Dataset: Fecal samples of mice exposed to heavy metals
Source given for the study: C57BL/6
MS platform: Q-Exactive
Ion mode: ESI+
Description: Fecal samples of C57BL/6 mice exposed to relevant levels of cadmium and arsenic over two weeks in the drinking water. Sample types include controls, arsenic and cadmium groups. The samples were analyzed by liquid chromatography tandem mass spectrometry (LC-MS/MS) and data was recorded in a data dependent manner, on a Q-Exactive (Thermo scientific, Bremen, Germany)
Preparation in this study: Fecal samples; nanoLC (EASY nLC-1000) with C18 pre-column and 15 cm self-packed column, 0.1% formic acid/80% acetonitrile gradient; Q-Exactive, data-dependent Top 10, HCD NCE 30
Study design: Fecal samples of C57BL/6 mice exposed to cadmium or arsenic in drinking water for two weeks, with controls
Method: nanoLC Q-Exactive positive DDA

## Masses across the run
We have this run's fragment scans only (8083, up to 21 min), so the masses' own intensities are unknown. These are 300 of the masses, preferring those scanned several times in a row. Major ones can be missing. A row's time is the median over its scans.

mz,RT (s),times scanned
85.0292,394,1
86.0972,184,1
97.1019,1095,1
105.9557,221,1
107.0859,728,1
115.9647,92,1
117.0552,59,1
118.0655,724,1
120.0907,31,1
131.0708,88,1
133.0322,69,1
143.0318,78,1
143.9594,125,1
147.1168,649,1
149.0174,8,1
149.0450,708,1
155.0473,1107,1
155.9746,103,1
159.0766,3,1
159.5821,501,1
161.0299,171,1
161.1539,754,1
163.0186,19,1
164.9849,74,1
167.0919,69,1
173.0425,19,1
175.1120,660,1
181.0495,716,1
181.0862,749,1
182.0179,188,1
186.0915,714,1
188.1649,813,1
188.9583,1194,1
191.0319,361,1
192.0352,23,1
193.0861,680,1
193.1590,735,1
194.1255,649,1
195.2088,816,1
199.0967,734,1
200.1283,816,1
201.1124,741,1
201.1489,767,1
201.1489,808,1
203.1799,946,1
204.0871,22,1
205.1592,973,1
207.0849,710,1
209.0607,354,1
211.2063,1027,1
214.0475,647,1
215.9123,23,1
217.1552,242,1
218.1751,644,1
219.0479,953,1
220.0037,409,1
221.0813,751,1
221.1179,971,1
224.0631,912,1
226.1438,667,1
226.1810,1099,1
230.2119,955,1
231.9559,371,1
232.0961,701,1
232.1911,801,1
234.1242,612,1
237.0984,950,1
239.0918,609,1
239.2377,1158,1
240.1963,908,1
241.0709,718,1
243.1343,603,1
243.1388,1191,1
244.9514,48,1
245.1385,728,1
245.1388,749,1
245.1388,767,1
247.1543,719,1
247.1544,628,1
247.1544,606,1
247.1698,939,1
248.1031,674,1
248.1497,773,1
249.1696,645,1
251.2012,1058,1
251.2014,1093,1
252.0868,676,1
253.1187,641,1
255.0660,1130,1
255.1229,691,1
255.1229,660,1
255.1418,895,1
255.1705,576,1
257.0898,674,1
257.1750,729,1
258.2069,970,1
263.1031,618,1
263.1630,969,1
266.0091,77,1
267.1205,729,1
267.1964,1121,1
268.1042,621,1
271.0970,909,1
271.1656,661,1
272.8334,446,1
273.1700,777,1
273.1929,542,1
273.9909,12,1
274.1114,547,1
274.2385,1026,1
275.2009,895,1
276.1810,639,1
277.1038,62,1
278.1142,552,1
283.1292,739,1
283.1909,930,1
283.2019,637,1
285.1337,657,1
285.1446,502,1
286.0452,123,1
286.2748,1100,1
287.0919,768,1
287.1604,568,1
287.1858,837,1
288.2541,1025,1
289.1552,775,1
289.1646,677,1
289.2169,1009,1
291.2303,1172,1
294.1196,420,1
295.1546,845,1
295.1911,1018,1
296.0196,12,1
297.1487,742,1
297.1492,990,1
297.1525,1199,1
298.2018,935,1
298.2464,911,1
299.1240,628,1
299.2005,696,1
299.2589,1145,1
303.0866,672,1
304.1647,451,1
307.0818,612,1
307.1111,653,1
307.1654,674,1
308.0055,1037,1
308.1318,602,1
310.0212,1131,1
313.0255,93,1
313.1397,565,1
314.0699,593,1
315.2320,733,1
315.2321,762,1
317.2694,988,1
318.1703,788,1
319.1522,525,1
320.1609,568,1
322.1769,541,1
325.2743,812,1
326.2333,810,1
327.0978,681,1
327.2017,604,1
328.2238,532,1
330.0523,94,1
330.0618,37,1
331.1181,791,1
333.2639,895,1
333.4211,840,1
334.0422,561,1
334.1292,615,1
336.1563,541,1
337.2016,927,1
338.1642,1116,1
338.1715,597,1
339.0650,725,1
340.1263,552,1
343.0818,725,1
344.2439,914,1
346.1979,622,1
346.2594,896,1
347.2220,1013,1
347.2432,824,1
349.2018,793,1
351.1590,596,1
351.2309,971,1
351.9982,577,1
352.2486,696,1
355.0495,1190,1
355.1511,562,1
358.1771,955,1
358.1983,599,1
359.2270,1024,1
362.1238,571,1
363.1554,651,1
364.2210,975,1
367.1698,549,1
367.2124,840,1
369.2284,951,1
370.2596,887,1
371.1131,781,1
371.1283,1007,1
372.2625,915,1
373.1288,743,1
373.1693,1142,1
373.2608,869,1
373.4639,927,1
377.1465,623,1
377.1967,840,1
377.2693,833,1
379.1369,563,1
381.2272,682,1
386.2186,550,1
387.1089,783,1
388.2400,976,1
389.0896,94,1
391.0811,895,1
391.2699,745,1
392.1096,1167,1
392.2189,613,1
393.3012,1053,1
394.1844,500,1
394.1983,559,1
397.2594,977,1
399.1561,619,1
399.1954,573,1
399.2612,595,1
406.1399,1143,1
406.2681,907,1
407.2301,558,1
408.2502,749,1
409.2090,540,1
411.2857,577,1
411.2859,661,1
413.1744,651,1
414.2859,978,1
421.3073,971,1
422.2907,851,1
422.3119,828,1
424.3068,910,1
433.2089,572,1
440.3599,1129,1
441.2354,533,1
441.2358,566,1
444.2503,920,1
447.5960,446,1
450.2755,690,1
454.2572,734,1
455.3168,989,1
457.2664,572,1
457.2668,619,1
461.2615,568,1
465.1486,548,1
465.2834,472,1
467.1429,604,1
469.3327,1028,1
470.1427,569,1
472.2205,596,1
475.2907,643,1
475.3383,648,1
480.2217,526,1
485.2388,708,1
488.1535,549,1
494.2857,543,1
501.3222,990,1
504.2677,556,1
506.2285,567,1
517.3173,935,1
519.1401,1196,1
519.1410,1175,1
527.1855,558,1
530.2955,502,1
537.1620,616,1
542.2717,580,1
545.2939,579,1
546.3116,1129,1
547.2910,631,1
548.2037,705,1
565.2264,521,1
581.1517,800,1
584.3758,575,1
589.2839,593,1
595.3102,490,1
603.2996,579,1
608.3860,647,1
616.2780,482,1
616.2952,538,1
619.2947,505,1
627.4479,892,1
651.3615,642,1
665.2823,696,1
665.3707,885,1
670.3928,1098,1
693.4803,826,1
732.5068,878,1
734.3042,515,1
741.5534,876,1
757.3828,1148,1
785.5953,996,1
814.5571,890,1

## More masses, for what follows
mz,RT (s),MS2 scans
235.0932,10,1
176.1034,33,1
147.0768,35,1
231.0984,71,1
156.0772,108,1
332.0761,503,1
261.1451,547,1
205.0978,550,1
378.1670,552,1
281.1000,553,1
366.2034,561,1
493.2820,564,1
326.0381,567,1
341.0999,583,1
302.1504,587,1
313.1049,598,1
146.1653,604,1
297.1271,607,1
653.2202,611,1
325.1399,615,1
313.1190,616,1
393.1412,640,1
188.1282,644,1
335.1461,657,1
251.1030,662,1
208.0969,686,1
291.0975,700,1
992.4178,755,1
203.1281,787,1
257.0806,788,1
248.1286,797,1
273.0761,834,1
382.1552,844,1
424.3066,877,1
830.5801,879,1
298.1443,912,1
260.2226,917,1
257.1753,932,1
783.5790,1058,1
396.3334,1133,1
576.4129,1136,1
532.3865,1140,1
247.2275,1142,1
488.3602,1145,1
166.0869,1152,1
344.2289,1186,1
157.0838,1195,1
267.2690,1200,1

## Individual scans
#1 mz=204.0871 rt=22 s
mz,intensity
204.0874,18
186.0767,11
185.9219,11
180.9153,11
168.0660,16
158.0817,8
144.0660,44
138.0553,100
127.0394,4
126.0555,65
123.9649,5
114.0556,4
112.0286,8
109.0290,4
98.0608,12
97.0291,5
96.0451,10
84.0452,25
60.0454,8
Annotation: Level 2: N-acetylglucosamine | C8H15NO6 | [M+H-H2O]+ | CC(=O)NC1C(O)OC(CO)C(O)C1O Could also be N-Acetyl-D-Mannosamine (CC(O)=NC(C=O)C(O)C(O)C(O)CO).
Peaks:
- m/z 60.0454 C2H6NO+
- m/z 84.0452 C4H6NO+
- m/z 96.0451 C5H6NO+
- m/z 97.0291 C5H5O2+
- m/z 98.0608 C5H8NO+
- m/z 109.0290 C6H5O2+
- m/z 114.0556 C5H8NO2+
- m/z 126.0555 C6H8NO2+
- m/z 127.0394 C6H7O3+
- m/z 138.0553 C7H8NO2+
- m/z 144.0660 C6H10NO3+
- m/z 168.0660 C8H10NO3+
- m/z 186.0767 C8H12NO4+
- m/z 204.0874 C8H14NO5+ precursor

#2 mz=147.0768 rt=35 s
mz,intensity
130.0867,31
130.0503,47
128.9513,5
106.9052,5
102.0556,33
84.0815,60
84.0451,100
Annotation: Best structure, with high confidence: Glutamine, NC(=O)CCC(N)C(=O)O (C5H10N2O3, [M+H]+).
Candidates for C5H10N2O3 [M+H]+, with the chance of each:
- Glutamine, NC(=O)CCC(N)C(=O)O: 0.92
- something else: 0.08
Peaks:
- m/z 84.0451 C4H6NO+
- m/z 102.0556 C4H8NO2+
- m/z 130.0503 C5H8NO3+

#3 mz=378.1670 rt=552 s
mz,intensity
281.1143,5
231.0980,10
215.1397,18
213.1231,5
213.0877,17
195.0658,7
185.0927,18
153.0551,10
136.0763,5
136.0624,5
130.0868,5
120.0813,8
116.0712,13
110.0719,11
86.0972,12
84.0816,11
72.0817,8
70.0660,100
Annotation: [M+H]+ of C18H23N3O6; a weak lead is Pro-Asp-Phe, O=C(O)CC(NC(=O)C1CCCN1)C(=O)NC(Cc1ccccc1)C(=O)O or something close to it.
Peaks:
- m/z 70.0660 C4H8N+
- m/z 72.0817 C4H10N+
- m/z 84.0816 C5H10N+
- m/z 86.0972 C5H12N+
- m/z 110.0719 C5H8N3+
- m/z 116.0712 C5H10NO2+
- m/z 120.0813 C8H10N+
- m/z 130.0868 C6H12NO2+
- m/z 136.0763 C8H10NO+
- m/z 153.0551 C8H9O3+
- m/z 185.0927 C8H13N2O3+
- m/z 195.0658 C10H11O4+
- m/z 213.0877 C9H13N2O4+
- m/z 215.1397 C10H19N2O3+
- m/z 231.0980 C9H15N2O5+
- m/z 281.1143 C13H17N2O5+

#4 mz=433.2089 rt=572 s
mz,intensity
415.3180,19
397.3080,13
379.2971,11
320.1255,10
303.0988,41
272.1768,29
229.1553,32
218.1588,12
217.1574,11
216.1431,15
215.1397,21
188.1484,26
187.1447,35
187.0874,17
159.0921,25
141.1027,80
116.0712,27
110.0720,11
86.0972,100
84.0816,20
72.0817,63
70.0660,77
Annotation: [M+H]+ of C21H28N4O6; a weak lead is CCC(C)C(N)C(=O)NC(Cc1c[nH]c2ccccc12)C(=O)NC(CC(=O)O)C(=O)O or something close to it.
Candidates for C21H28N4O6 [M+H]+, with the chance of each:
- CCC(C)C(N)C(=O)NC(Cc1c[nH]c2ccccc12)C(=O)NC(CC(=O)O)C(=O)O: 0.17
- CC(C)CC(N)C(=O)NC(Cc1c[nH]c2ccccc12)C(=O)NC(CC(=O)O)C(=O)O: 0.17
- something else: 0.66
Peaks:
- m/z 70.0660 C4H8N+
- m/z 72.0817 C4H10N+
- m/z 84.0816 C5H10N+
- m/z 86.0972 C5H12N+
- m/z 110.0720 C5H8N3+
- m/z 116.0712 C5H10NO2+
- m/z 141.1027 C7H13N2O+
- m/z 159.0921 C10H11N2+
- m/z 187.0874 C11H11N2O+
- m/z 187.1447 C9H19N2O2+
- m/z 215.1397 C10H19N2O3+
- m/z 229.1553 C11H21N2O3+
- m/z 272.1768 C16H22N3O+
- m/z 303.0988 C15H15N2O5+
- m/z 320.1255 C15H18N3O5+

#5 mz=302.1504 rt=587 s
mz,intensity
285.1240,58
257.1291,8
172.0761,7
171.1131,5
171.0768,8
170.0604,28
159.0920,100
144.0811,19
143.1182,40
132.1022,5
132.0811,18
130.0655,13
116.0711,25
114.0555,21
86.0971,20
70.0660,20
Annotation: Level 3: C16H19N3O3 | [M+H]+ | trp-pro or isomer | NC(Cc1c[nH]c2ccccc12)C(=O)N1CCCC1C(=O)O.
Peaks:
- m/z 132.0811 C9H10N+
- m/z 144.0811 C10H10N+
- m/z 159.0920 C10H11N2+
- m/z 170.0604 C11H8NO+
- m/z 257.1291 C15H17N2O2+
- m/z 285.1240 C16H17N2O3+

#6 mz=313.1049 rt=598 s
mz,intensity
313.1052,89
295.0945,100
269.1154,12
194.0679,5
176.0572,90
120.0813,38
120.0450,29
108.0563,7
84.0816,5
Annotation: [M+H]+ of Pteroic acid (C14H12N6O3); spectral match. Nc1nc(=O)c2nc(CNc3ccc(C(=O)O)cc3)cnc2[nH]1 Regioisomers cannot be ruled out by MS2.
Peaks:
- m/z 108.0563 C5H6N3+
- m/z 120.0450 C7H6NO+
- m/z 176.0572 C7H6N5O+
- m/z 194.0679 C7H8N5O2+
- m/z 269.1154 C13H13N6O+
- m/z 295.0945 C14H11N6O2+
- m/z 313.1052 C14H13N6O3+ precursor

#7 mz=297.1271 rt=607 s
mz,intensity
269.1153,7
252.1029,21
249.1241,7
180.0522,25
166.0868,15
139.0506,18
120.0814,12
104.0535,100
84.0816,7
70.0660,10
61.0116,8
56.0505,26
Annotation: Tentative: H-Met-Phe-OH (C14H20N2O3S, [M+H]+), CSCCC(N)C(=O)NC(Cc1ccccc1)C(=O)O, or a close isomer.
Peaks:
- m/z 56.0505 C3H6N+
- m/z 61.0116 C2H5S+
- m/z 70.0660 C4H8N+
- m/z 84.0816 C5H10N+
- m/z 104.0535 C4H10NS+
- m/z 120.0814 C8H10N+
- m/z 166.0868 C9H12NO2+
- m/z 249.1241 C13H17N2O3+

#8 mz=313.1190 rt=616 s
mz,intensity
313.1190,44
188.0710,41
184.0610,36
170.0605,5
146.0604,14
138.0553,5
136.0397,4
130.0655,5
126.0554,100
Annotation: [M+H]+ of C17H16N2O4; a weak lead is Calipyridone C, Cc1cc(O)cc(=O)n1C(Cc1c[nH]c2ccccc12)C(=O)O or something close to it.
Candidates for C17H16N2O4 [M+H]+, with the chance of each:
- Calipyridone C, Cc1cc(O)cc(=O)n1C(Cc1c[nH]c2ccccc12)C(=O)O: 0.32
- 2-(2,6-dihydroxyanilino)-3-(1H-indol-3-yl)propanoic acid, O=C(O)C(Cc1c[nH]c2ccccc12)Nc1c(O)cccc1O: 0.03
- something else: 0.65
Peaks:
- m/z 126.0554 C6H8NO2+
- m/z 130.0655 C9H8N+
- m/z 136.0397 C7H6NO2+
- m/z 138.0553 C7H8NO2+
- m/z 146.0604 C9H8NO+
- m/z 170.0605 C11H8NO+
- m/z 184.0610 C8H10NO4+
- m/z 188.0710 C11H10NO2+
- m/z 313.1190 C17H17N2O4+ precursor

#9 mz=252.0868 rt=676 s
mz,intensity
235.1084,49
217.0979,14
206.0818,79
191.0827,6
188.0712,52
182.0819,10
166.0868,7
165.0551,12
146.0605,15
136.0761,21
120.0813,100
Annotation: [M+H]+ of C12H13NO5, probably n-carboxyacetyl-d-phenylalanine, O=C(O)CC(=O)NC(Cc1ccccc1)C(=O)O.
Candidates for C12H13NO5 [M+H]+, with the chance of each:
- n-carboxyacetyl-d-phenylalanine, O=C(O)CC(=O)NC(Cc1ccccc1)C(=O)O: 0.72
- something else: 0.28
Peaks:
- m/z 120.0813 C8H10N+ phenylalanine immonium
- m/z 136.0761 C8H10NO+
- m/z 146.0605 C9H8NO+
- m/z 165.0551 C9H9O3+
- m/z 166.0868 C9H12NO2+
- m/z 182.0819 C9H12NO3+
- m/z 188.0712 C11H10NO2+
- m/z 206.0818 C11H12NO3+

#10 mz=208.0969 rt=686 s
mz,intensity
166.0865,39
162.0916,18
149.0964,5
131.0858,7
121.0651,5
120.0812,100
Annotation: Level 2: N-acetylphenylalanine | C11H13NO3 | [M+H]+ | CC(O)=NC(Cc1ccccc1)C(=O)O.
Peaks:
- m/z 120.0812 C8H10N+ phenylalanine immonium
- m/z 162.0916 C10H12NO+
- m/z 166.0865 C9H12NO2+

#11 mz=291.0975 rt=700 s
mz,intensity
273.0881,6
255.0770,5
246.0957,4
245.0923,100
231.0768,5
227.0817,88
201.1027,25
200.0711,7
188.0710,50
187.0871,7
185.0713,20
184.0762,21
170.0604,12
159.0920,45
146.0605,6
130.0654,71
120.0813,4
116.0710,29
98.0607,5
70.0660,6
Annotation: [M+H]+ of C14H14N2O5; probably Malonyltryptophan, O=C(O)CC(=O)NC(Cc1c[nH]c2ccccc12)C(=O)O or a near isomer.
Candidates for C14H14N2O5 [M+H]+, with the chance of each:
- Malonyltryptophan, O=C(O)CC(=O)NC(Cc1c[nH]c2ccccc12)C(=O)O: 0.14
- something else: 0.86
Peaks:
- m/z 70.0660 C4H8N+
- m/z 98.0607 C5H8NO+
- m/z 116.0710 C5H10NO2+
- m/z 120.0813 C8H10N+
- m/z 130.0654 C9H8N+
- m/z 146.0605 C9H8NO+
- m/z 159.0920 C10H11N2+
- m/z 170.0604 C11H8NO+
- m/z 184.0762 C12H10NO+
- m/z 185.0713 C11H9N2O+
- m/z 187.0871 C11H11N2O+
- m/z 188.0710 C11H10NO2+
- m/z 200.0711 C12H10NO2+
- m/z 201.1027 C12H13N2O+
- m/z 227.0817 C13H11N2O2+
- m/z 231.0768 C12H11N2O3+
- m/z 245.0923 C13H13N2O3+
- m/z 255.0770 C14H11N2O3+
- m/z 273.0881 C14H13N2O4+

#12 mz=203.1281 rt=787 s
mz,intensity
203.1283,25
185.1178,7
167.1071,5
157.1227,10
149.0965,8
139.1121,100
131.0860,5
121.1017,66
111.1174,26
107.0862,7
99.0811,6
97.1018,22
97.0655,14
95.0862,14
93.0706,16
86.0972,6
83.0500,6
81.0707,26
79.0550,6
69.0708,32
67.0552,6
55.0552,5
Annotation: C10H18O4, seen as [M+H]+. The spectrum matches Sebacic acid, O=C(O)CCCCCCCCC(=O)O (MSI level 2). Lipid shorthand: FA 10:1;O2.
Peaks:
- m/z 55.0552 C4H7+
- m/z 67.0552 C5H7+
- m/z 69.0708 C5H9+
- m/z 79.0550 C6H7+
- m/z 81.0707 C6H9+
- m/z 83.0500 C5H7O+
- m/z 93.0706 C7H9+
- m/z 95.0862 C7H11+
- m/z 97.0655 C6H9O+
- m/z 97.1018 C7H13+
- m/z 107.0862 C8H11+
- m/z 111.1174 C8H15+
- m/z 121.1017 C9H13+
- m/z 131.0860 C10H11+
- m/z 139.1121 C9H15O+
- m/z 149.0965 C10H13O+
- m/z 203.1283 C10H19O4+ precursor

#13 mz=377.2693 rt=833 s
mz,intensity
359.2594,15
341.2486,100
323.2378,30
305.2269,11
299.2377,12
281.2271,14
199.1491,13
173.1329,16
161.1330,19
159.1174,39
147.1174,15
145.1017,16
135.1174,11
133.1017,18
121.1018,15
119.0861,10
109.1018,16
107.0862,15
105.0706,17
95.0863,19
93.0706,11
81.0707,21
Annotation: Tentatively Norcholic acid, CC(CC(=O)O)C1CCC2C3C(O)CC4CC(O)CCC4(C)C3CC(O)C12C (C23H38O5, [M+H-H2O]+).
Candidates, with the chance of each:
- Norcholic acid, CC(CC(=O)O)C1CCC2C3C(O)CC4CC(O)CCC4(C)C3CC(O)C12C as [M+H-H2O]+: 0.56
- Noravicholic acid, CC(CC(=O)O)C1C(O)CC2C3C(O)CC4CC(O)CCC4(C)C3CCC21C as [M+H-H2O]+: 0.06
- CC(CC(=O)O)C1CCC2C3C=CC4CC(O)CCC4(C)C3CC(O)C12C as [M+H]+: 0.05
- Norhyocholic acid, CC(CC(=O)O)C1CCC2C3C(O)C(O)C4CC(O)CCC4(C)C3CCC12C as [M+H-H2O]+: 0.03
- something else: 0.30
Peaks:
- m/z 81.0707 C6H9+
- m/z 93.0706 C7H9+
- m/z 95.0863 C7H11+
- m/z 105.0706 C8H9+
- m/z 107.0862 C8H11+
- m/z 109.1018 C8H13+
- m/z 119.0861 C9H11+
- m/z 121.1018 C9H13+
- m/z 133.1017 C10H13+
- m/z 135.1174 C10H15+
- m/z 145.1017 C11H13+
- m/z 147.1174 C11H15+
- m/z 159.1174 C12H15+
- m/z 161.1330 C12H17+
- m/z 173.1329 C13H17+
- m/z 199.1491 C15H19+
- m/z 281.2271 C21H29+
- m/z 299.2377 C21H31O+
- m/z 305.2269 C23H29+
- m/z 323.2378 C23H31O+
- m/z 341.2486 C23H33O2+
- m/z 359.2594 C23H35O3+

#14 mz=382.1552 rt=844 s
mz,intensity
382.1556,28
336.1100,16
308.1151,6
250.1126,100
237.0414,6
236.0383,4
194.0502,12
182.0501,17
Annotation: [M+H]+ of C16H23N5O4S; a weak lead is CSc1nc(NCC=C(C)C)c2ncn(C3OC(CO)C(O)C3O)c2n1 or something close to it.
Candidates for C16H23N5O4S [M+H]+, with the chance of each:
- CSc1nc(NCC=C(C)C)c2ncn(C3OC(CO)C(O)C3O)c2n1: 0.42
- something else: 0.58
Peaks:
- m/z 182.0501 C6H8N5S+
- m/z 194.0502 C7H8N5S+
- m/z 236.0383 C11H10NO3S+
- m/z 382.1556 C16H24N5O4S+ precursor

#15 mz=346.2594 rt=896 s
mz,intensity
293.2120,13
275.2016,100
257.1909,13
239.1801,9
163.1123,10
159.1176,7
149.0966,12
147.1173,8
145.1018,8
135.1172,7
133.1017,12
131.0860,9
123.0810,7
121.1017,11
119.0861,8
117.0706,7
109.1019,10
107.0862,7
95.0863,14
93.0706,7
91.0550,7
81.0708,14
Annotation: Tentatively the lipid FA 18:2;O3 (C18H32O5, [M+NH4]+).
Peaks:
- m/z 81.0708 C6H9+
- m/z 91.0550 C7H7+
- m/z 93.0706 C7H9+
- m/z 95.0863 C7H11+
- m/z 107.0862 C8H11+
- m/z 109.1019 C8H13+
- m/z 117.0706 C9H9+
- m/z 119.0861 C9H11+
- m/z 121.1017 C9H13+
- m/z 123.0810 C8H11O+
- m/z 131.0860 C10H11+
- m/z 133.1017 C10H13+
- m/z 135.1172 C10H15+
- m/z 145.1018 C11H13+
- m/z 147.1173 C11H15+
- m/z 149.0966 C10H13O+
- m/z 159.1176 C12H15+
- m/z 163.1123 C11H15O+
- m/z 257.1909 C18H25O+
- m/z 275.2016 C18H27O2+
- m/z 293.2120 C18H29O3+

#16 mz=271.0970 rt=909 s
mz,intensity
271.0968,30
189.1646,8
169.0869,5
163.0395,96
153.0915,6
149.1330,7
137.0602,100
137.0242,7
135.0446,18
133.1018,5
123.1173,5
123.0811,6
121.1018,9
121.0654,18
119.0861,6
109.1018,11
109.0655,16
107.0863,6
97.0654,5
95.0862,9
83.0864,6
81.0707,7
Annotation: [M+H]+ of C16H14O4; a weak lead is sativanone, COc1ccc(C2COc3cc(O)ccc3C2=O)cc1 or something close to it.
Candidates for C16H14O4 [M+H]+, with the chance of each:
- sativanone, COc1ccc(C2COc3cc(O)ccc3C2=O)cc1: 0.22
- something else: 0.78
Peaks:
- m/z 81.0707 C6H9+
- m/z 97.0654 C6H9O+
- m/z 107.0863 C8H11+
- m/z 109.0655 C7H9O+
- m/z 119.0861 C9H11+
- m/z 121.0654 C8H9O+
- m/z 123.0811 C8H11O+
- m/z 135.0446 C8H7O2+
- m/z 137.0242 C7H5O3+
- m/z 137.0602 C8H9O2+
- m/z 163.0395 C9H7O3+
- m/z 271.0968 C16H15O4+ precursor

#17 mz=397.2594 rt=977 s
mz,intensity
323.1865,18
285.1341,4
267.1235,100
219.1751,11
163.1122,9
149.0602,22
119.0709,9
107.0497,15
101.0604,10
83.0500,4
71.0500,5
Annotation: [M+H]+ of C22H36O6, probably CC(C)(C)c1cc(CCC(=O)OCC(CO)(CO)CO)cc(C(C)(C)C)c1O.
Candidates for C22H36O6 [M+H]+, with the chance of each:
- CC(C)(C)c1cc(CCC(=O)OCC(CO)(CO)CO)cc(C(C)(C)C)c1O: 0.71
- CC(C)(C)c1cc(CCC(=O)C(O)C(CO)(CO)CO)cc(C(C)(C)C)c1O: 0.03
- something else: 0.26
Peaks:
- m/z 71.0500 C4H7O+
- m/z 83.0500 C5H7O+
- m/z 101.0604 C5H9O2+
- m/z 107.0497 C7H7O+ hydroxybenzyl
- m/z 119.0709 C5H11O3+
- m/z 149.0602 C9H9O2+
- m/z 163.1122 C11H15O+
- m/z 219.1751 C15H23O+
- m/z 267.1235 C14H19O5+
- m/z 285.1341 C14H21O6+
- m/z 323.1865 C18H27O5+

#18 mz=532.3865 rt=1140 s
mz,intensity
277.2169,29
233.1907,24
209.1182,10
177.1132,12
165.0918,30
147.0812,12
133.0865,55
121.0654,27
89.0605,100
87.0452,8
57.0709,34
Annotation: [M+NH4]+ of C28H50O8; a weak lead is CC(C)(C)CC(C)(C)c1ccc(OCCOCCOCCOCCOCCOCCOCCO)cc1 or something close to it.
Candidates for C28H50O8 [M+NH4]+, with the chance of each:
- CC(C)(C)CC(C)(C)c1ccc(OCCOCCOCCOCCOCCOCCOCCO)cc1: 0.46
- something else: 0.54
Peaks:
- m/z 57.0709 C4H9+
- m/z 87.0452 C4H7O2+
- m/z 121.0654 C8H9O+
- m/z 147.0812 C10H11O+
- m/z 165.0918 C10H13O2+
- m/z 209.1182 C12H17O3+
- m/z 233.1907 C16H25O+
- m/z 277.2169 C18H29O2+

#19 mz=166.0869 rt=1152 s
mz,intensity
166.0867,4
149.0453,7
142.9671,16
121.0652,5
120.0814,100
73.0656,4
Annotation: [M+H]+ of C9H11NO2, probably Phenylalanine, NC(Cc1ccccc1)C(=O)O.
Candidates for C9H11NO2 [M+H]+, with the chance of each:
- Phenylalanine, NC(Cc1ccccc1)C(=O)O: 0.89
- something else: 0.11
Peaks:
- m/z 73.0656 C4H9O+
- m/z 120.0814 C8H10N+ phenylalanine immonium
- m/z 121.0652 C8H9O+
- m/z 166.0867 C9H12NO2+ precursor

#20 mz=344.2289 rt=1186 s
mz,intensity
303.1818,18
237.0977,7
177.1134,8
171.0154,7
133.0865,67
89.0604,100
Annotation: Best structure, with high confidence: heptaethylene glycol, OCCOCCOCCOCCOCCOCCOCCO (C14H30O8, [M+NH4]+).
Candidates for C14H30O8 [M+NH4]+, with the chance of each:
- heptaethylene glycol, OCCOCCOCCOCCOCCOCCOCCO: 0.92
- something else: 0.08
Peaks:
- m/z 89.0604 C4H9O2+
- m/z 133.0865 C6H13O3+
- m/z 177.1134 C8H17O4+

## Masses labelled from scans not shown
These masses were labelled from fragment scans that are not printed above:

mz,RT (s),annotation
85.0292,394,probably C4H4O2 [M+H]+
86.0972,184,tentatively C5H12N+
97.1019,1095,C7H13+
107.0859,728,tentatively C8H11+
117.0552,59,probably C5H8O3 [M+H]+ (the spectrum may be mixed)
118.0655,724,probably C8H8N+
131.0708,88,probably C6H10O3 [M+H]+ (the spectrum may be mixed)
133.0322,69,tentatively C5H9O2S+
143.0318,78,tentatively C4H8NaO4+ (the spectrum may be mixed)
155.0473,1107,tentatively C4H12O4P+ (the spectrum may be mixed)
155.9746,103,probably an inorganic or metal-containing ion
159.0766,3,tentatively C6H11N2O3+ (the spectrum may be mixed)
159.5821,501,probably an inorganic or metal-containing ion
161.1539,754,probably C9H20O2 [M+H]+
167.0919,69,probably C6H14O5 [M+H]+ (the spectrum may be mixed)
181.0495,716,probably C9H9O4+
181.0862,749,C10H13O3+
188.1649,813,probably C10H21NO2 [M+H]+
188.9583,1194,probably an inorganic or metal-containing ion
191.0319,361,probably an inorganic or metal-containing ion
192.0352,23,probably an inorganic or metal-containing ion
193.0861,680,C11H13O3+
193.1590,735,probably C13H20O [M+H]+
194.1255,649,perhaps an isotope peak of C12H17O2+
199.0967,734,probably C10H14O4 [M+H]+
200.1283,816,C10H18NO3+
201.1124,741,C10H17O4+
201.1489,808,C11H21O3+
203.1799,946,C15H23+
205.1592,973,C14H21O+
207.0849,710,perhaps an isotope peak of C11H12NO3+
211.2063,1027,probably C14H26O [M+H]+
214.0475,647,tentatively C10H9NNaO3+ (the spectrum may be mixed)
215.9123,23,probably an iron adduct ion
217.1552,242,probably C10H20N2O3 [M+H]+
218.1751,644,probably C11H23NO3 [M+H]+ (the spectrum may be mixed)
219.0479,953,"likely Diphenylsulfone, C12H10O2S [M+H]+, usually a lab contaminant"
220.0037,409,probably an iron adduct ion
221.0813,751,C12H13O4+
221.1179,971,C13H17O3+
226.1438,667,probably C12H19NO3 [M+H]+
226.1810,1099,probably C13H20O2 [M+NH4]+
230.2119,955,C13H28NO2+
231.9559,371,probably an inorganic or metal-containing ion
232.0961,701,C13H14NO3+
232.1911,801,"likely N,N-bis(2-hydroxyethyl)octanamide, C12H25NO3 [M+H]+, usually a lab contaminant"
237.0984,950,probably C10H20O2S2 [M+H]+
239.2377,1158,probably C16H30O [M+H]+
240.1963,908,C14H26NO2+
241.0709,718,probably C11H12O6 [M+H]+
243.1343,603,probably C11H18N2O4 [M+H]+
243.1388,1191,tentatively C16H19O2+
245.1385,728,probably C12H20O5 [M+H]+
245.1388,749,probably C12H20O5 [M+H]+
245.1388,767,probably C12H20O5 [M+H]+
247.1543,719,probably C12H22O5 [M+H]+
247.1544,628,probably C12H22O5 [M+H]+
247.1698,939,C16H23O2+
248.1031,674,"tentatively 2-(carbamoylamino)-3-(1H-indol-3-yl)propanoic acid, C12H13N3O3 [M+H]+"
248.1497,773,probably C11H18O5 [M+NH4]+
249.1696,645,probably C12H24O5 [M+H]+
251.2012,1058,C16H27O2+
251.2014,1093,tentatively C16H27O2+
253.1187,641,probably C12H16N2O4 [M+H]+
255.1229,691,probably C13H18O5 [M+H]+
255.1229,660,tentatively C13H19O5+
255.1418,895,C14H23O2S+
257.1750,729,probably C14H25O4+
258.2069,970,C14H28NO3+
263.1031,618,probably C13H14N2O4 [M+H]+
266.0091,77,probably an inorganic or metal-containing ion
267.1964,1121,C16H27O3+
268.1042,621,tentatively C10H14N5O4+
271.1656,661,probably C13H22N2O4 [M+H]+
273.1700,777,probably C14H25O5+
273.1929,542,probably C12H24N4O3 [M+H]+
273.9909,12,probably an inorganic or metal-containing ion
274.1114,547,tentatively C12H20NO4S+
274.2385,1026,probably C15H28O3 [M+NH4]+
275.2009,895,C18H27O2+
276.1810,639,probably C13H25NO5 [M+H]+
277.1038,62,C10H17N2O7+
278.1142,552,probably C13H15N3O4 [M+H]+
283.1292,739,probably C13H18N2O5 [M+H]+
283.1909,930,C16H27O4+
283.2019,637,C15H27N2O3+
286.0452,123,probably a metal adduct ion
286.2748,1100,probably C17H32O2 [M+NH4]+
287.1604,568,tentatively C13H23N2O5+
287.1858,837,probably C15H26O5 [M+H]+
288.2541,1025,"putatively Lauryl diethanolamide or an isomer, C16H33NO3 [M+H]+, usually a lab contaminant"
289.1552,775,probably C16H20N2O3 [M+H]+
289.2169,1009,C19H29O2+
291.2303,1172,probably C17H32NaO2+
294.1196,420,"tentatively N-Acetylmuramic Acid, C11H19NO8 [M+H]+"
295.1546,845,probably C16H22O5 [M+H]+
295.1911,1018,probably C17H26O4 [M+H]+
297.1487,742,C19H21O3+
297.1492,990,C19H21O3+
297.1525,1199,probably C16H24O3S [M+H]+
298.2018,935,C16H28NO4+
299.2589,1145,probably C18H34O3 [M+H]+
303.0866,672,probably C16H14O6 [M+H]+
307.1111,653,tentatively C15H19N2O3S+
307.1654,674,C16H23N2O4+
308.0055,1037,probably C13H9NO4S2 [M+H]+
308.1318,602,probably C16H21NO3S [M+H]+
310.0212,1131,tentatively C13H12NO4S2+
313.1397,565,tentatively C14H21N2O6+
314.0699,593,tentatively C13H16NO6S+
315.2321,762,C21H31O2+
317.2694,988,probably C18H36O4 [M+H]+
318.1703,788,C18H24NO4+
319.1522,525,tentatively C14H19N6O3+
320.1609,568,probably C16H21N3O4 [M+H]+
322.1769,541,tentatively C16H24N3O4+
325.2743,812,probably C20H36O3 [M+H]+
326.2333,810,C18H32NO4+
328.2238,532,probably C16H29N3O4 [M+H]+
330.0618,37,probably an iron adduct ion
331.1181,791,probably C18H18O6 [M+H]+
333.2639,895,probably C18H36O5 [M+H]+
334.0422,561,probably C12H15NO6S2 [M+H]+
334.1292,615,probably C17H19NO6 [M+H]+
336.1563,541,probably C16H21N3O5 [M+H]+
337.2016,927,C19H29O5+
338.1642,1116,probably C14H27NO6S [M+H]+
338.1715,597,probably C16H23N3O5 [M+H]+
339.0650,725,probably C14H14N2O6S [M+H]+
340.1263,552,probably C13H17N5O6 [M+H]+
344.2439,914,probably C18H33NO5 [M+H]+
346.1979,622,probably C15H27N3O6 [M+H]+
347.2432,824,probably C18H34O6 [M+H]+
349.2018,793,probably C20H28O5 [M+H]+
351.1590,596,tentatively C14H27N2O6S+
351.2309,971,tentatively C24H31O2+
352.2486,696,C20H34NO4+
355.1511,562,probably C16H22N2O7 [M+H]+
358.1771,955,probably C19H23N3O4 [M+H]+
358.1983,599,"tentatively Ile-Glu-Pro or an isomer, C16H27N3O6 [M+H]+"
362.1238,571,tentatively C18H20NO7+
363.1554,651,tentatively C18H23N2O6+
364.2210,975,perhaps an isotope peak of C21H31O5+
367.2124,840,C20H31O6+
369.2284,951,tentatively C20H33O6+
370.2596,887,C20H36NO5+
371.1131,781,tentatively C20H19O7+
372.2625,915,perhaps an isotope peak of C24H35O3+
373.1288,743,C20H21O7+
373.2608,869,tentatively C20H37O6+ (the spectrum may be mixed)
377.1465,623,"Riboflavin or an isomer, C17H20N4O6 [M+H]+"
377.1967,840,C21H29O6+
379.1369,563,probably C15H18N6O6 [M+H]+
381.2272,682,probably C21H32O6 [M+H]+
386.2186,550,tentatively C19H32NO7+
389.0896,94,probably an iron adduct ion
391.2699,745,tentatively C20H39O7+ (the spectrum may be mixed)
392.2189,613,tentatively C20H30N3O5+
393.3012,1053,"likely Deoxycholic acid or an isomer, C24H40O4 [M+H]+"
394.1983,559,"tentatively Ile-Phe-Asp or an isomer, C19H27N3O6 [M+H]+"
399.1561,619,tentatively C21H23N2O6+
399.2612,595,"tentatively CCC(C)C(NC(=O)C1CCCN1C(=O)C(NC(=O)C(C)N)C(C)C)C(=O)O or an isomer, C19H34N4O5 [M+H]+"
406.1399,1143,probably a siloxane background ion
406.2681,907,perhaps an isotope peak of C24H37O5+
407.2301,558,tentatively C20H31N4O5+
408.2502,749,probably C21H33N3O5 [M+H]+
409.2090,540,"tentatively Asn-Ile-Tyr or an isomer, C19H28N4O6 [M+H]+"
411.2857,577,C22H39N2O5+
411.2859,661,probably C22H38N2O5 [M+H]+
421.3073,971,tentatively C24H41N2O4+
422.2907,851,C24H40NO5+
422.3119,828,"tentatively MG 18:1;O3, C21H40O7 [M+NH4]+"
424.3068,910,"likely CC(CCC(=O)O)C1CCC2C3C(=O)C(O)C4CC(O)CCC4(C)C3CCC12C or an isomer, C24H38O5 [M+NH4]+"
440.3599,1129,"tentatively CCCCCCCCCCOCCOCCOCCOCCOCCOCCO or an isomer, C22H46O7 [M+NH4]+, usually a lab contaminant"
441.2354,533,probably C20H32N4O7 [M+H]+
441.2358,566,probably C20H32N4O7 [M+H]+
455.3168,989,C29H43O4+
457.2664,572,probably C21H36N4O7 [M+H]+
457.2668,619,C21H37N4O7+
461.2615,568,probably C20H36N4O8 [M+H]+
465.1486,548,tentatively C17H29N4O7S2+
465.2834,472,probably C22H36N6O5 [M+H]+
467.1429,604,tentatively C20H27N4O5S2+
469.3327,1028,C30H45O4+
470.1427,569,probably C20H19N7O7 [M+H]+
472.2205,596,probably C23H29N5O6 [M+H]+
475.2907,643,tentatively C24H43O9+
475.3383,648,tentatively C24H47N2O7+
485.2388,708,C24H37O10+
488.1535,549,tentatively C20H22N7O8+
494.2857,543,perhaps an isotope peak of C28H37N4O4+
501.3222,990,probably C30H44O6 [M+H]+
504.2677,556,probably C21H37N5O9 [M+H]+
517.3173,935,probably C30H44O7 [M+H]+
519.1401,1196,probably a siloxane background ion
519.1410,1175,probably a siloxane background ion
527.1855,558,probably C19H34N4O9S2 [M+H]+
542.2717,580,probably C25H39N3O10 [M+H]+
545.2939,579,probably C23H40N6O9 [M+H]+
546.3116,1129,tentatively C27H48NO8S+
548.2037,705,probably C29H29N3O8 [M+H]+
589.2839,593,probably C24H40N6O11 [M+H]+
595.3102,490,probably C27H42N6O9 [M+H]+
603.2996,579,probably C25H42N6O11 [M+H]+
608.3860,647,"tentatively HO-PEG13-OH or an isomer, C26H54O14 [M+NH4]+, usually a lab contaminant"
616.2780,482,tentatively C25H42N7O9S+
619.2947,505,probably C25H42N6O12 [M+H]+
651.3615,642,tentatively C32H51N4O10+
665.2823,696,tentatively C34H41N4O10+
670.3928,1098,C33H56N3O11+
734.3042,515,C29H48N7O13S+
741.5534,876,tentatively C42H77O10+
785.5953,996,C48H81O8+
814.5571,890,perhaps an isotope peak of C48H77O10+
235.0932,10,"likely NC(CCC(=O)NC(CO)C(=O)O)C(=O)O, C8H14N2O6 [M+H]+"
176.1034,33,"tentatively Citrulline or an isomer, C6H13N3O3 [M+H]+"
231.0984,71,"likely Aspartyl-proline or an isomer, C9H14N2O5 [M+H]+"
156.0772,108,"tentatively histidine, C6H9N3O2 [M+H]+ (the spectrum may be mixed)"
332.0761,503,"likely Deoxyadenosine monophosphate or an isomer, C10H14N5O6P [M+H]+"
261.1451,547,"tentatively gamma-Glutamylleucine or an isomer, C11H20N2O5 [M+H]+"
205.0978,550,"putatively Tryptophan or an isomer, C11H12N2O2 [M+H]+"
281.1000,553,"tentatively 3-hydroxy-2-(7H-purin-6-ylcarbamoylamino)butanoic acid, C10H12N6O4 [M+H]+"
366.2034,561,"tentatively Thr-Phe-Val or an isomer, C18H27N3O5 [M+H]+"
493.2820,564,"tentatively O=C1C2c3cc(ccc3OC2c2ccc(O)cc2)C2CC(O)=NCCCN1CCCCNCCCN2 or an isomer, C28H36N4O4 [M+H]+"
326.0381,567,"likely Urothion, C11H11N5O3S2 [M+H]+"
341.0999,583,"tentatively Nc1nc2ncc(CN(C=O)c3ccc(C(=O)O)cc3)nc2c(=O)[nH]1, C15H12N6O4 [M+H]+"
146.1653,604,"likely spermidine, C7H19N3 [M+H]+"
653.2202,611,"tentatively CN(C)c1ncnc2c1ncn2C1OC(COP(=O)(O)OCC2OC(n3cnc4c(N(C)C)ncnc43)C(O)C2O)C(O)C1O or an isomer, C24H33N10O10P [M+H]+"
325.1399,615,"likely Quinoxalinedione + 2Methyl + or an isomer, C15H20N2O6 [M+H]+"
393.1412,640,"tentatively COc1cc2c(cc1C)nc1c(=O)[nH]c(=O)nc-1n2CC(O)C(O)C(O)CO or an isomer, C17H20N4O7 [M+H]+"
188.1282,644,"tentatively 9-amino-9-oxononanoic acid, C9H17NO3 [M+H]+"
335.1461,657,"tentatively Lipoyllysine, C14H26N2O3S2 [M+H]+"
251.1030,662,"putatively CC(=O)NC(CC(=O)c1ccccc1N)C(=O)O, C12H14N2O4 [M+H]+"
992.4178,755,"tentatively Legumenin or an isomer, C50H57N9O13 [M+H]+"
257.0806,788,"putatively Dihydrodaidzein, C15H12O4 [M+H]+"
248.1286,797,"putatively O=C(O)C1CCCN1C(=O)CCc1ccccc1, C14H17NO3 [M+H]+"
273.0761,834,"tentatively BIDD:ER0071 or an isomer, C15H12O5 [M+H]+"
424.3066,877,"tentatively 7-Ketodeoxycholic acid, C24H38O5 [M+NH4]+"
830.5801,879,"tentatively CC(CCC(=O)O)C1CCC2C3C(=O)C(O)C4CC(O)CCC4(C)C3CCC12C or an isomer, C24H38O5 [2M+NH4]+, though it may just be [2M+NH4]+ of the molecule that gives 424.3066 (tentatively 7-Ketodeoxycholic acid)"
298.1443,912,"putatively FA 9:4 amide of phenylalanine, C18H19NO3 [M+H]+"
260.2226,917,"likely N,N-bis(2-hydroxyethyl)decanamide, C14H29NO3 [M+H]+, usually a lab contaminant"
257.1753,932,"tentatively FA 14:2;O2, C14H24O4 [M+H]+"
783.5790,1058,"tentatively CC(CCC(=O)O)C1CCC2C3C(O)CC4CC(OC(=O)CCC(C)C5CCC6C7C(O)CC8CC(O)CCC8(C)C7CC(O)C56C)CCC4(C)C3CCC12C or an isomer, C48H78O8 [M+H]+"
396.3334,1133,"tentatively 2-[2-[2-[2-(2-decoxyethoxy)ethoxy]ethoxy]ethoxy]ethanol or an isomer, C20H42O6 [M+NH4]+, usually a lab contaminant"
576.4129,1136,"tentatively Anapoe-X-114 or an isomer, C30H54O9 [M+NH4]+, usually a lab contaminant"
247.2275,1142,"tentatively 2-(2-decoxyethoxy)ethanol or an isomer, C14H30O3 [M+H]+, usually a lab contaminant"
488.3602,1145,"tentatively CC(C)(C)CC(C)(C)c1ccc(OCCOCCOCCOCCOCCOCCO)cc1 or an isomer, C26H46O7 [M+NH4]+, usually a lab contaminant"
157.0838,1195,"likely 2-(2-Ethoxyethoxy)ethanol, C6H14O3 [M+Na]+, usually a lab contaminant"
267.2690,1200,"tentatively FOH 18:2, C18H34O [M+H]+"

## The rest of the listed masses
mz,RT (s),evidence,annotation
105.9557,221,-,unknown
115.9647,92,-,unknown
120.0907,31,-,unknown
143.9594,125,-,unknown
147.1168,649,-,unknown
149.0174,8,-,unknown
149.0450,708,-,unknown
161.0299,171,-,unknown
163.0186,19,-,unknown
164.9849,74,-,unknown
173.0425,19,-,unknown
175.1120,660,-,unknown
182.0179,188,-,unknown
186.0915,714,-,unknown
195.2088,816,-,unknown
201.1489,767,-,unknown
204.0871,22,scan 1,"putatively N-acetylglucosamine or an isomer, C8H15NO6 [M+H-H2O]+"
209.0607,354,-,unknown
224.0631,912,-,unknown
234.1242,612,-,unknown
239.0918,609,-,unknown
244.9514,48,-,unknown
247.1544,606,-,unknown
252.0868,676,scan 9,"likely n-carboxyacetyl-d-phenylalanine, C12H13NO5 [M+H]+"
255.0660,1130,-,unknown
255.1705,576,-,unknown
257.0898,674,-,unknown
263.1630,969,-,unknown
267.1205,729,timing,probably [M+Na]+ of the molecule that gives 245.1385 (C12H20O5)
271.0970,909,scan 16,"tentatively sativanone or an isomer, C16H14O4 [M+H]+"
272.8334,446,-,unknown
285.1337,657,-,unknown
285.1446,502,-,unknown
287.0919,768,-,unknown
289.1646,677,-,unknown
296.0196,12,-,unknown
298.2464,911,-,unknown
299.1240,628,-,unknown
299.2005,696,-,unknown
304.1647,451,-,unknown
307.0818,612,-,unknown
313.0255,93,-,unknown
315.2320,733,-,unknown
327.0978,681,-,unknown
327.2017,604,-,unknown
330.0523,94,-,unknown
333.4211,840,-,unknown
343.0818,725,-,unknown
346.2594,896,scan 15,"tentatively FA 18:2;O3, C18H32O5 [M+NH4]+"
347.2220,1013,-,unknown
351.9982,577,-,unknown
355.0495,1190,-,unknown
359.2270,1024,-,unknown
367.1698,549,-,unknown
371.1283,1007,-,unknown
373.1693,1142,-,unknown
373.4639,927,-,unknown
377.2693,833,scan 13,"tentatively Norcholic acid, C23H38O5 [M+H-H2O]+"
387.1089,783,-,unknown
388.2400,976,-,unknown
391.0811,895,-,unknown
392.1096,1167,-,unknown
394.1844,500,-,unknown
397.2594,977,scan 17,"likely CC(C)(C)c1cc(CCC(=O)OCC(CO)(CO)CO)cc(C(C)(C)C)c1O, C22H36O6 [M+H]+, usually a lab contaminant"
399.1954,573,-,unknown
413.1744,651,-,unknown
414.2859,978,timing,"probably [M+NH4]+ of the molecule that gives 397.2594 (C22H36O6), usually a lab contaminant"
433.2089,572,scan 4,"tentatively CCC(C)C(N)C(=O)NC(Cc1c[nH]c2ccccc12)C(=O)NC(CC(=O)O)C(=O)O or an isomer, C21H28N4O6 [M+H]+"
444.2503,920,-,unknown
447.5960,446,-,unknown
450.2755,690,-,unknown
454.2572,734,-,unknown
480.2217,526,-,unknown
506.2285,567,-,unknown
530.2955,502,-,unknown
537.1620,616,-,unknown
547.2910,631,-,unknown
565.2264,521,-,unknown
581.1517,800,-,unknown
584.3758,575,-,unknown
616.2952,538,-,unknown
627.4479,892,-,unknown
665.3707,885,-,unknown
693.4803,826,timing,probably [2M+H]+ of the molecule that gives 347.2432 (C18H34O6)
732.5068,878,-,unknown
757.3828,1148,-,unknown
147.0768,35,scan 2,"Glutamine, C5H10N2O3 [M+H]+"
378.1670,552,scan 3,"tentatively Pro-Asp-Phe or an isomer, C18H23N3O6 [M+H]+"
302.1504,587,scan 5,"tentatively trp-pro or an isomer, C16H19N3O3 [M+H]+"
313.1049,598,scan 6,"putatively Pteroic acid, C14H12N6O3 [M+H]+"
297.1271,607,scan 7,"tentatively H-Met-Phe-OH or an isomer, C14H20N2O3S [M+H]+"
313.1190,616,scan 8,"tentatively Calipyridone C or an isomer, C17H16N2O4 [M+H]+"
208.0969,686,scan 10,"putatively N-acetylphenylalanine, C11H13NO3 [M+H]+"
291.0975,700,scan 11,"likely Malonyltryptophan or an isomer, C14H14N2O5 [M+H]+"
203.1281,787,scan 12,"putatively Sebacic acid, C10H18O4 [M+H]+"
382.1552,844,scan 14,"tentatively CSc1nc(NCC=C(C)C)c2ncn(C3OC(CO)C(O)C3O)c2n1 or an isomer, C16H23N5O4S [M+H]+"
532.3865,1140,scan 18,"tentatively CC(C)(C)CC(C)(C)c1ccc(OCCOCCOCCOCCOCCOCCOCCO)cc1 or an isomer, C28H50O8 [M+NH4]+, usually a lab contaminant"
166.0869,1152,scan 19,"likely Phenylalanine, C9H11NO2 [M+H]+"
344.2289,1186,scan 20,"heptaethylene glycol, C14H30O8 [M+NH4]+, usually a lab contaminant"

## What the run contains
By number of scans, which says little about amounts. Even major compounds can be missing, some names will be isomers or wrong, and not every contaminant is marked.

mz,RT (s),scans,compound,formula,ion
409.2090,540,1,tentatively Asn-Ile-Tyr or an isomer,C19H28N4O6,[M+H]+
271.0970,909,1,tentatively sativanone or an isomer,C16H14O4,[M+H]+
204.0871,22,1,putatively N-acetylglucosamine or an isomer,C8H15NO6,[M+H-H2O]+
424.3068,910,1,likely CC(CCC(=O)O)C1CCC2C3C(=O)C(O)C4CC(O)CCC4(C)C3CCC12C or an isomer,C24H38O5,[M+NH4]+
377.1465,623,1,Riboflavin or an isomer,C17H20N4O6,[M+H]+
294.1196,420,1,tentatively N-Acetylmuramic Acid,C11H19NO8,[M+H]+
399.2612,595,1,tentatively CCC(C)C(NC(=O)C1CCCN1C(=O)C(NC(=O)C(C)N)C(C)C)C(=O)O or an isomer,C19H34N4O5,[M+H]+
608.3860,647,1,"tentatively HO-PEG13-OH or an isomer, usually a lab contaminant",C26H54O14,[M+NH4]+
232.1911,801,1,"likely N,N-bis(2-hydroxyethyl)octanamide, usually a lab contaminant",C12H25NO3,[M+H]+
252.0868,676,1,likely n-carboxyacetyl-d-phenylalanine,C12H13NO5,[M+H]+
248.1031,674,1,tentatively 2-(carbamoylamino)-3-(1H-indol-3-yl)propanoic acid,C12H13N3O3,[M+H]+
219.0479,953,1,"likely Diphenylsulfone, usually a lab contaminant",C12H10O2S,[M+H]+
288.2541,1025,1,"putatively Lauryl diethanolamide or an isomer, usually a lab contaminant",C16H33NO3,[M+H]+
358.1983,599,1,tentatively Ile-Glu-Pro or an isomer,C16H27N3O6,[M+H]+
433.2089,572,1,tentatively CCC(C)C(N)C(=O)NC(Cc1c[nH]c2ccccc12)C(=O)NC(CC(=O)O)C(=O)O or an isomer,C21H28N4O6,[M+H]+
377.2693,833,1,tentatively Norcholic acid,C23H38O5,[M+H-H2O]+
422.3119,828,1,tentatively MG 18:1;O3,C21H40O7,[M+NH4]+
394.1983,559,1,tentatively Ile-Phe-Asp or an isomer,C19H27N3O6,[M+H]+
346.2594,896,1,tentatively FA 18:2;O3,C18H32O5,[M+NH4]+
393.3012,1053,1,likely Deoxycholic acid or an isomer,C24H40O4,[M+H]+
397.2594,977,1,"likely CC(C)(C)c1cc(CCC(=O)OCC(CO)(CO)CO)cc(C(C)(C)C)c1O, usually a lab contaminant",C22H36O6,[M+H]+
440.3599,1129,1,"tentatively CCCCCCCCCCOCCOCCOCCOCCOCCOCCO or an isomer, usually a lab contaminant",C22H46O7,[M+NH4]+
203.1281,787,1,putatively Sebacic acid,C10H18O4,[M+H]+
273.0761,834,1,tentatively BIDD:ER0071 or an isomer,C15H12O5,[M+H]+
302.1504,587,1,tentatively trp-pro or an isomer,C16H19N3O3,[M+H]+
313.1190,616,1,tentatively Calipyridone C or an isomer,C17H16N2O4,[M+H]+
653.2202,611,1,tentatively CN(C)c1ncnc2c1ncn2C1OC(COP(=O)(O)OCC2OC(n3cnc4c(N(C)C)ncnc43)C(O)C2O)C(O)C1O or an isomer,C24H33N10O10P,[M+H]+
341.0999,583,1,tentatively Nc1nc2ncc(CN(C=O)c3ccc(C(=O)O)cc3)nc2c(=O)[nH]1,C15H12N6O4,[M+H]+
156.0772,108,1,tentatively histidine (the spectrum may be mixed),C6H9N3O2,[M+H]+
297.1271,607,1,tentatively H-Met-Phe-OH or an isomer,C14H20N2O3S,[M+H]+
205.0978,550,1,putatively Tryptophan or an isomer,C11H12N2O2,[M+H]+
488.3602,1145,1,"tentatively CC(C)(C)CC(C)(C)c1ccc(OCCOCCOCCOCCOCCOCCO)cc1 or an isomer, usually a lab contaminant",C26H46O7,[M+NH4]+
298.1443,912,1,putatively FA 9:4 amide of phenylalanine,C18H19NO3,[M+H]+
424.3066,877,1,tentatively 7-Ketodeoxycholic acid,C24H38O5,[M+NH4]+
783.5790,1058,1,tentatively CC(CCC(=O)O)C1CCC2C3C(O)CC4CC(OC(=O)CCC(C)C5CCC6C7C(O)CC8CC(O)CCC8(C)C7CC(O)C56C)CCC4(C)C3CCC12C or an isomer,C48H78O8,[M+H]+
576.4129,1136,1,"tentatively Anapoe-X-114 or an isomer, usually a lab contaminant",C30H54O9,[M+NH4]+
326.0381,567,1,likely Urothion,C11H11N5O3S2,[M+H]+
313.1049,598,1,putatively Pteroic acid,C14H12N6O3,[M+H]+
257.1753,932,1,tentatively FA 14:2;O2,C14H24O4,[M+H]+
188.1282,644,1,tentatively 9-amino-9-oxononanoic acid,C9H17NO3,[M+H]+
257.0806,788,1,putatively Dihydrodaidzein,C15H12O4,[M+H]+
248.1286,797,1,putatively O=C(O)C1CCCN1C(=O)CCc1ccccc1,C14H17NO3,[M+H]+
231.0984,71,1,likely Aspartyl-proline or an isomer,C9H14N2O5,[M+H]+
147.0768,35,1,Glutamine,C5H10N2O3,[M+H]+
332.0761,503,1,likely Deoxyadenosine monophosphate or an isomer,C10H14N5O6P,[M+H]+
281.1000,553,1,tentatively 3-hydroxy-2-(7H-purin-6-ylcarbamoylamino)butanoic acid,C10H12N6O4,[M+H]+
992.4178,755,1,tentatively Legumenin or an isomer,C50H57N9O13,[M+H]+
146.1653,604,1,likely spermidine,C7H19N3,[M+H]+
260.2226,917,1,"likely N,N-bis(2-hydroxyethyl)decanamide, usually a lab contaminant",C14H29NO3,[M+H]+
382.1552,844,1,tentatively CSc1nc(NCC=C(C)C)c2ncn(C3OC(CO)C(O)C3O)c2n1 or an isomer,C16H23N5O4S,[M+H]+
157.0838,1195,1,"likely 2-(2-Ethoxyethoxy)ethanol, usually a lab contaminant",C6H14O3,[M+Na]+
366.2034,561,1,tentatively Thr-Phe-Val or an isomer,C18H27N3O5,[M+H]+
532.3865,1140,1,"tentatively CC(C)(C)CC(C)(C)c1ccc(OCCOCCOCCOCCOCCOCCOCCO)cc1 or an isomer, usually a lab contaminant",C28H50O8,[M+NH4]+
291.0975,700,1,likely Malonyltryptophan or an isomer,C14H14N2O5,[M+H]+
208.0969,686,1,putatively N-acetylphenylalanine,C11H13NO3,[M+H]+
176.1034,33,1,tentatively Citrulline or an isomer,C6H13N3O3,[M+H]+
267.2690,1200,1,tentatively FOH 18:2,C18H34O,[M+H]+
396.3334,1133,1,"tentatively 2-[2-[2-[2-(2-decoxyethoxy)ethoxy]ethoxy]ethoxy]ethanol or an isomer, usually a lab contaminant",C20H42O6,[M+NH4]+
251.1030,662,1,putatively CC(=O)NC(CC(=O)c1ccccc1N)C(=O)O,C12H14N2O4,[M+H]+
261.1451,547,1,tentatively gamma-Glutamylleucine or an isomer,C11H20N2O5,[M+H]+
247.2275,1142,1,"tentatively 2-(2-decoxyethoxy)ethanol or an isomer, usually a lab contaminant",C14H30O3,[M+H]+
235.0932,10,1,likely NC(CCC(=O)NC(CO)C(=O)O)C(=O)O,C8H14N2O6,[M+H]+
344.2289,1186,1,"heptaethylene glycol, usually a lab contaminant",C14H30O8,[M+NH4]+
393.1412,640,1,tentatively COc1cc2c(cc1C)nc1c(=O)[nH]c(=O)nc-1n2CC(O)C(O)C(O)CO or an isomer,C17H20N4O7,[M+H]+
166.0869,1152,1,likely Phenylalanine,C9H11NO2,[M+H]+
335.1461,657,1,tentatively Lipoyllysine,C14H26N2O3S2,[M+H]+
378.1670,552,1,tentatively Pro-Asp-Phe or an isomer,C18H23N3O6,[M+H]+
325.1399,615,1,likely Quinoxalinedione + 2Methyl + or an isomer,C15H20N2O6,[M+H]+
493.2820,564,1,tentatively O=C1C2c3cc(ccc3OC2c2ccc(O)cc2)C2CC(O)=NCCCN1CCCCNCCCN2 or an isomer,C28H36N4O4,[M+H]+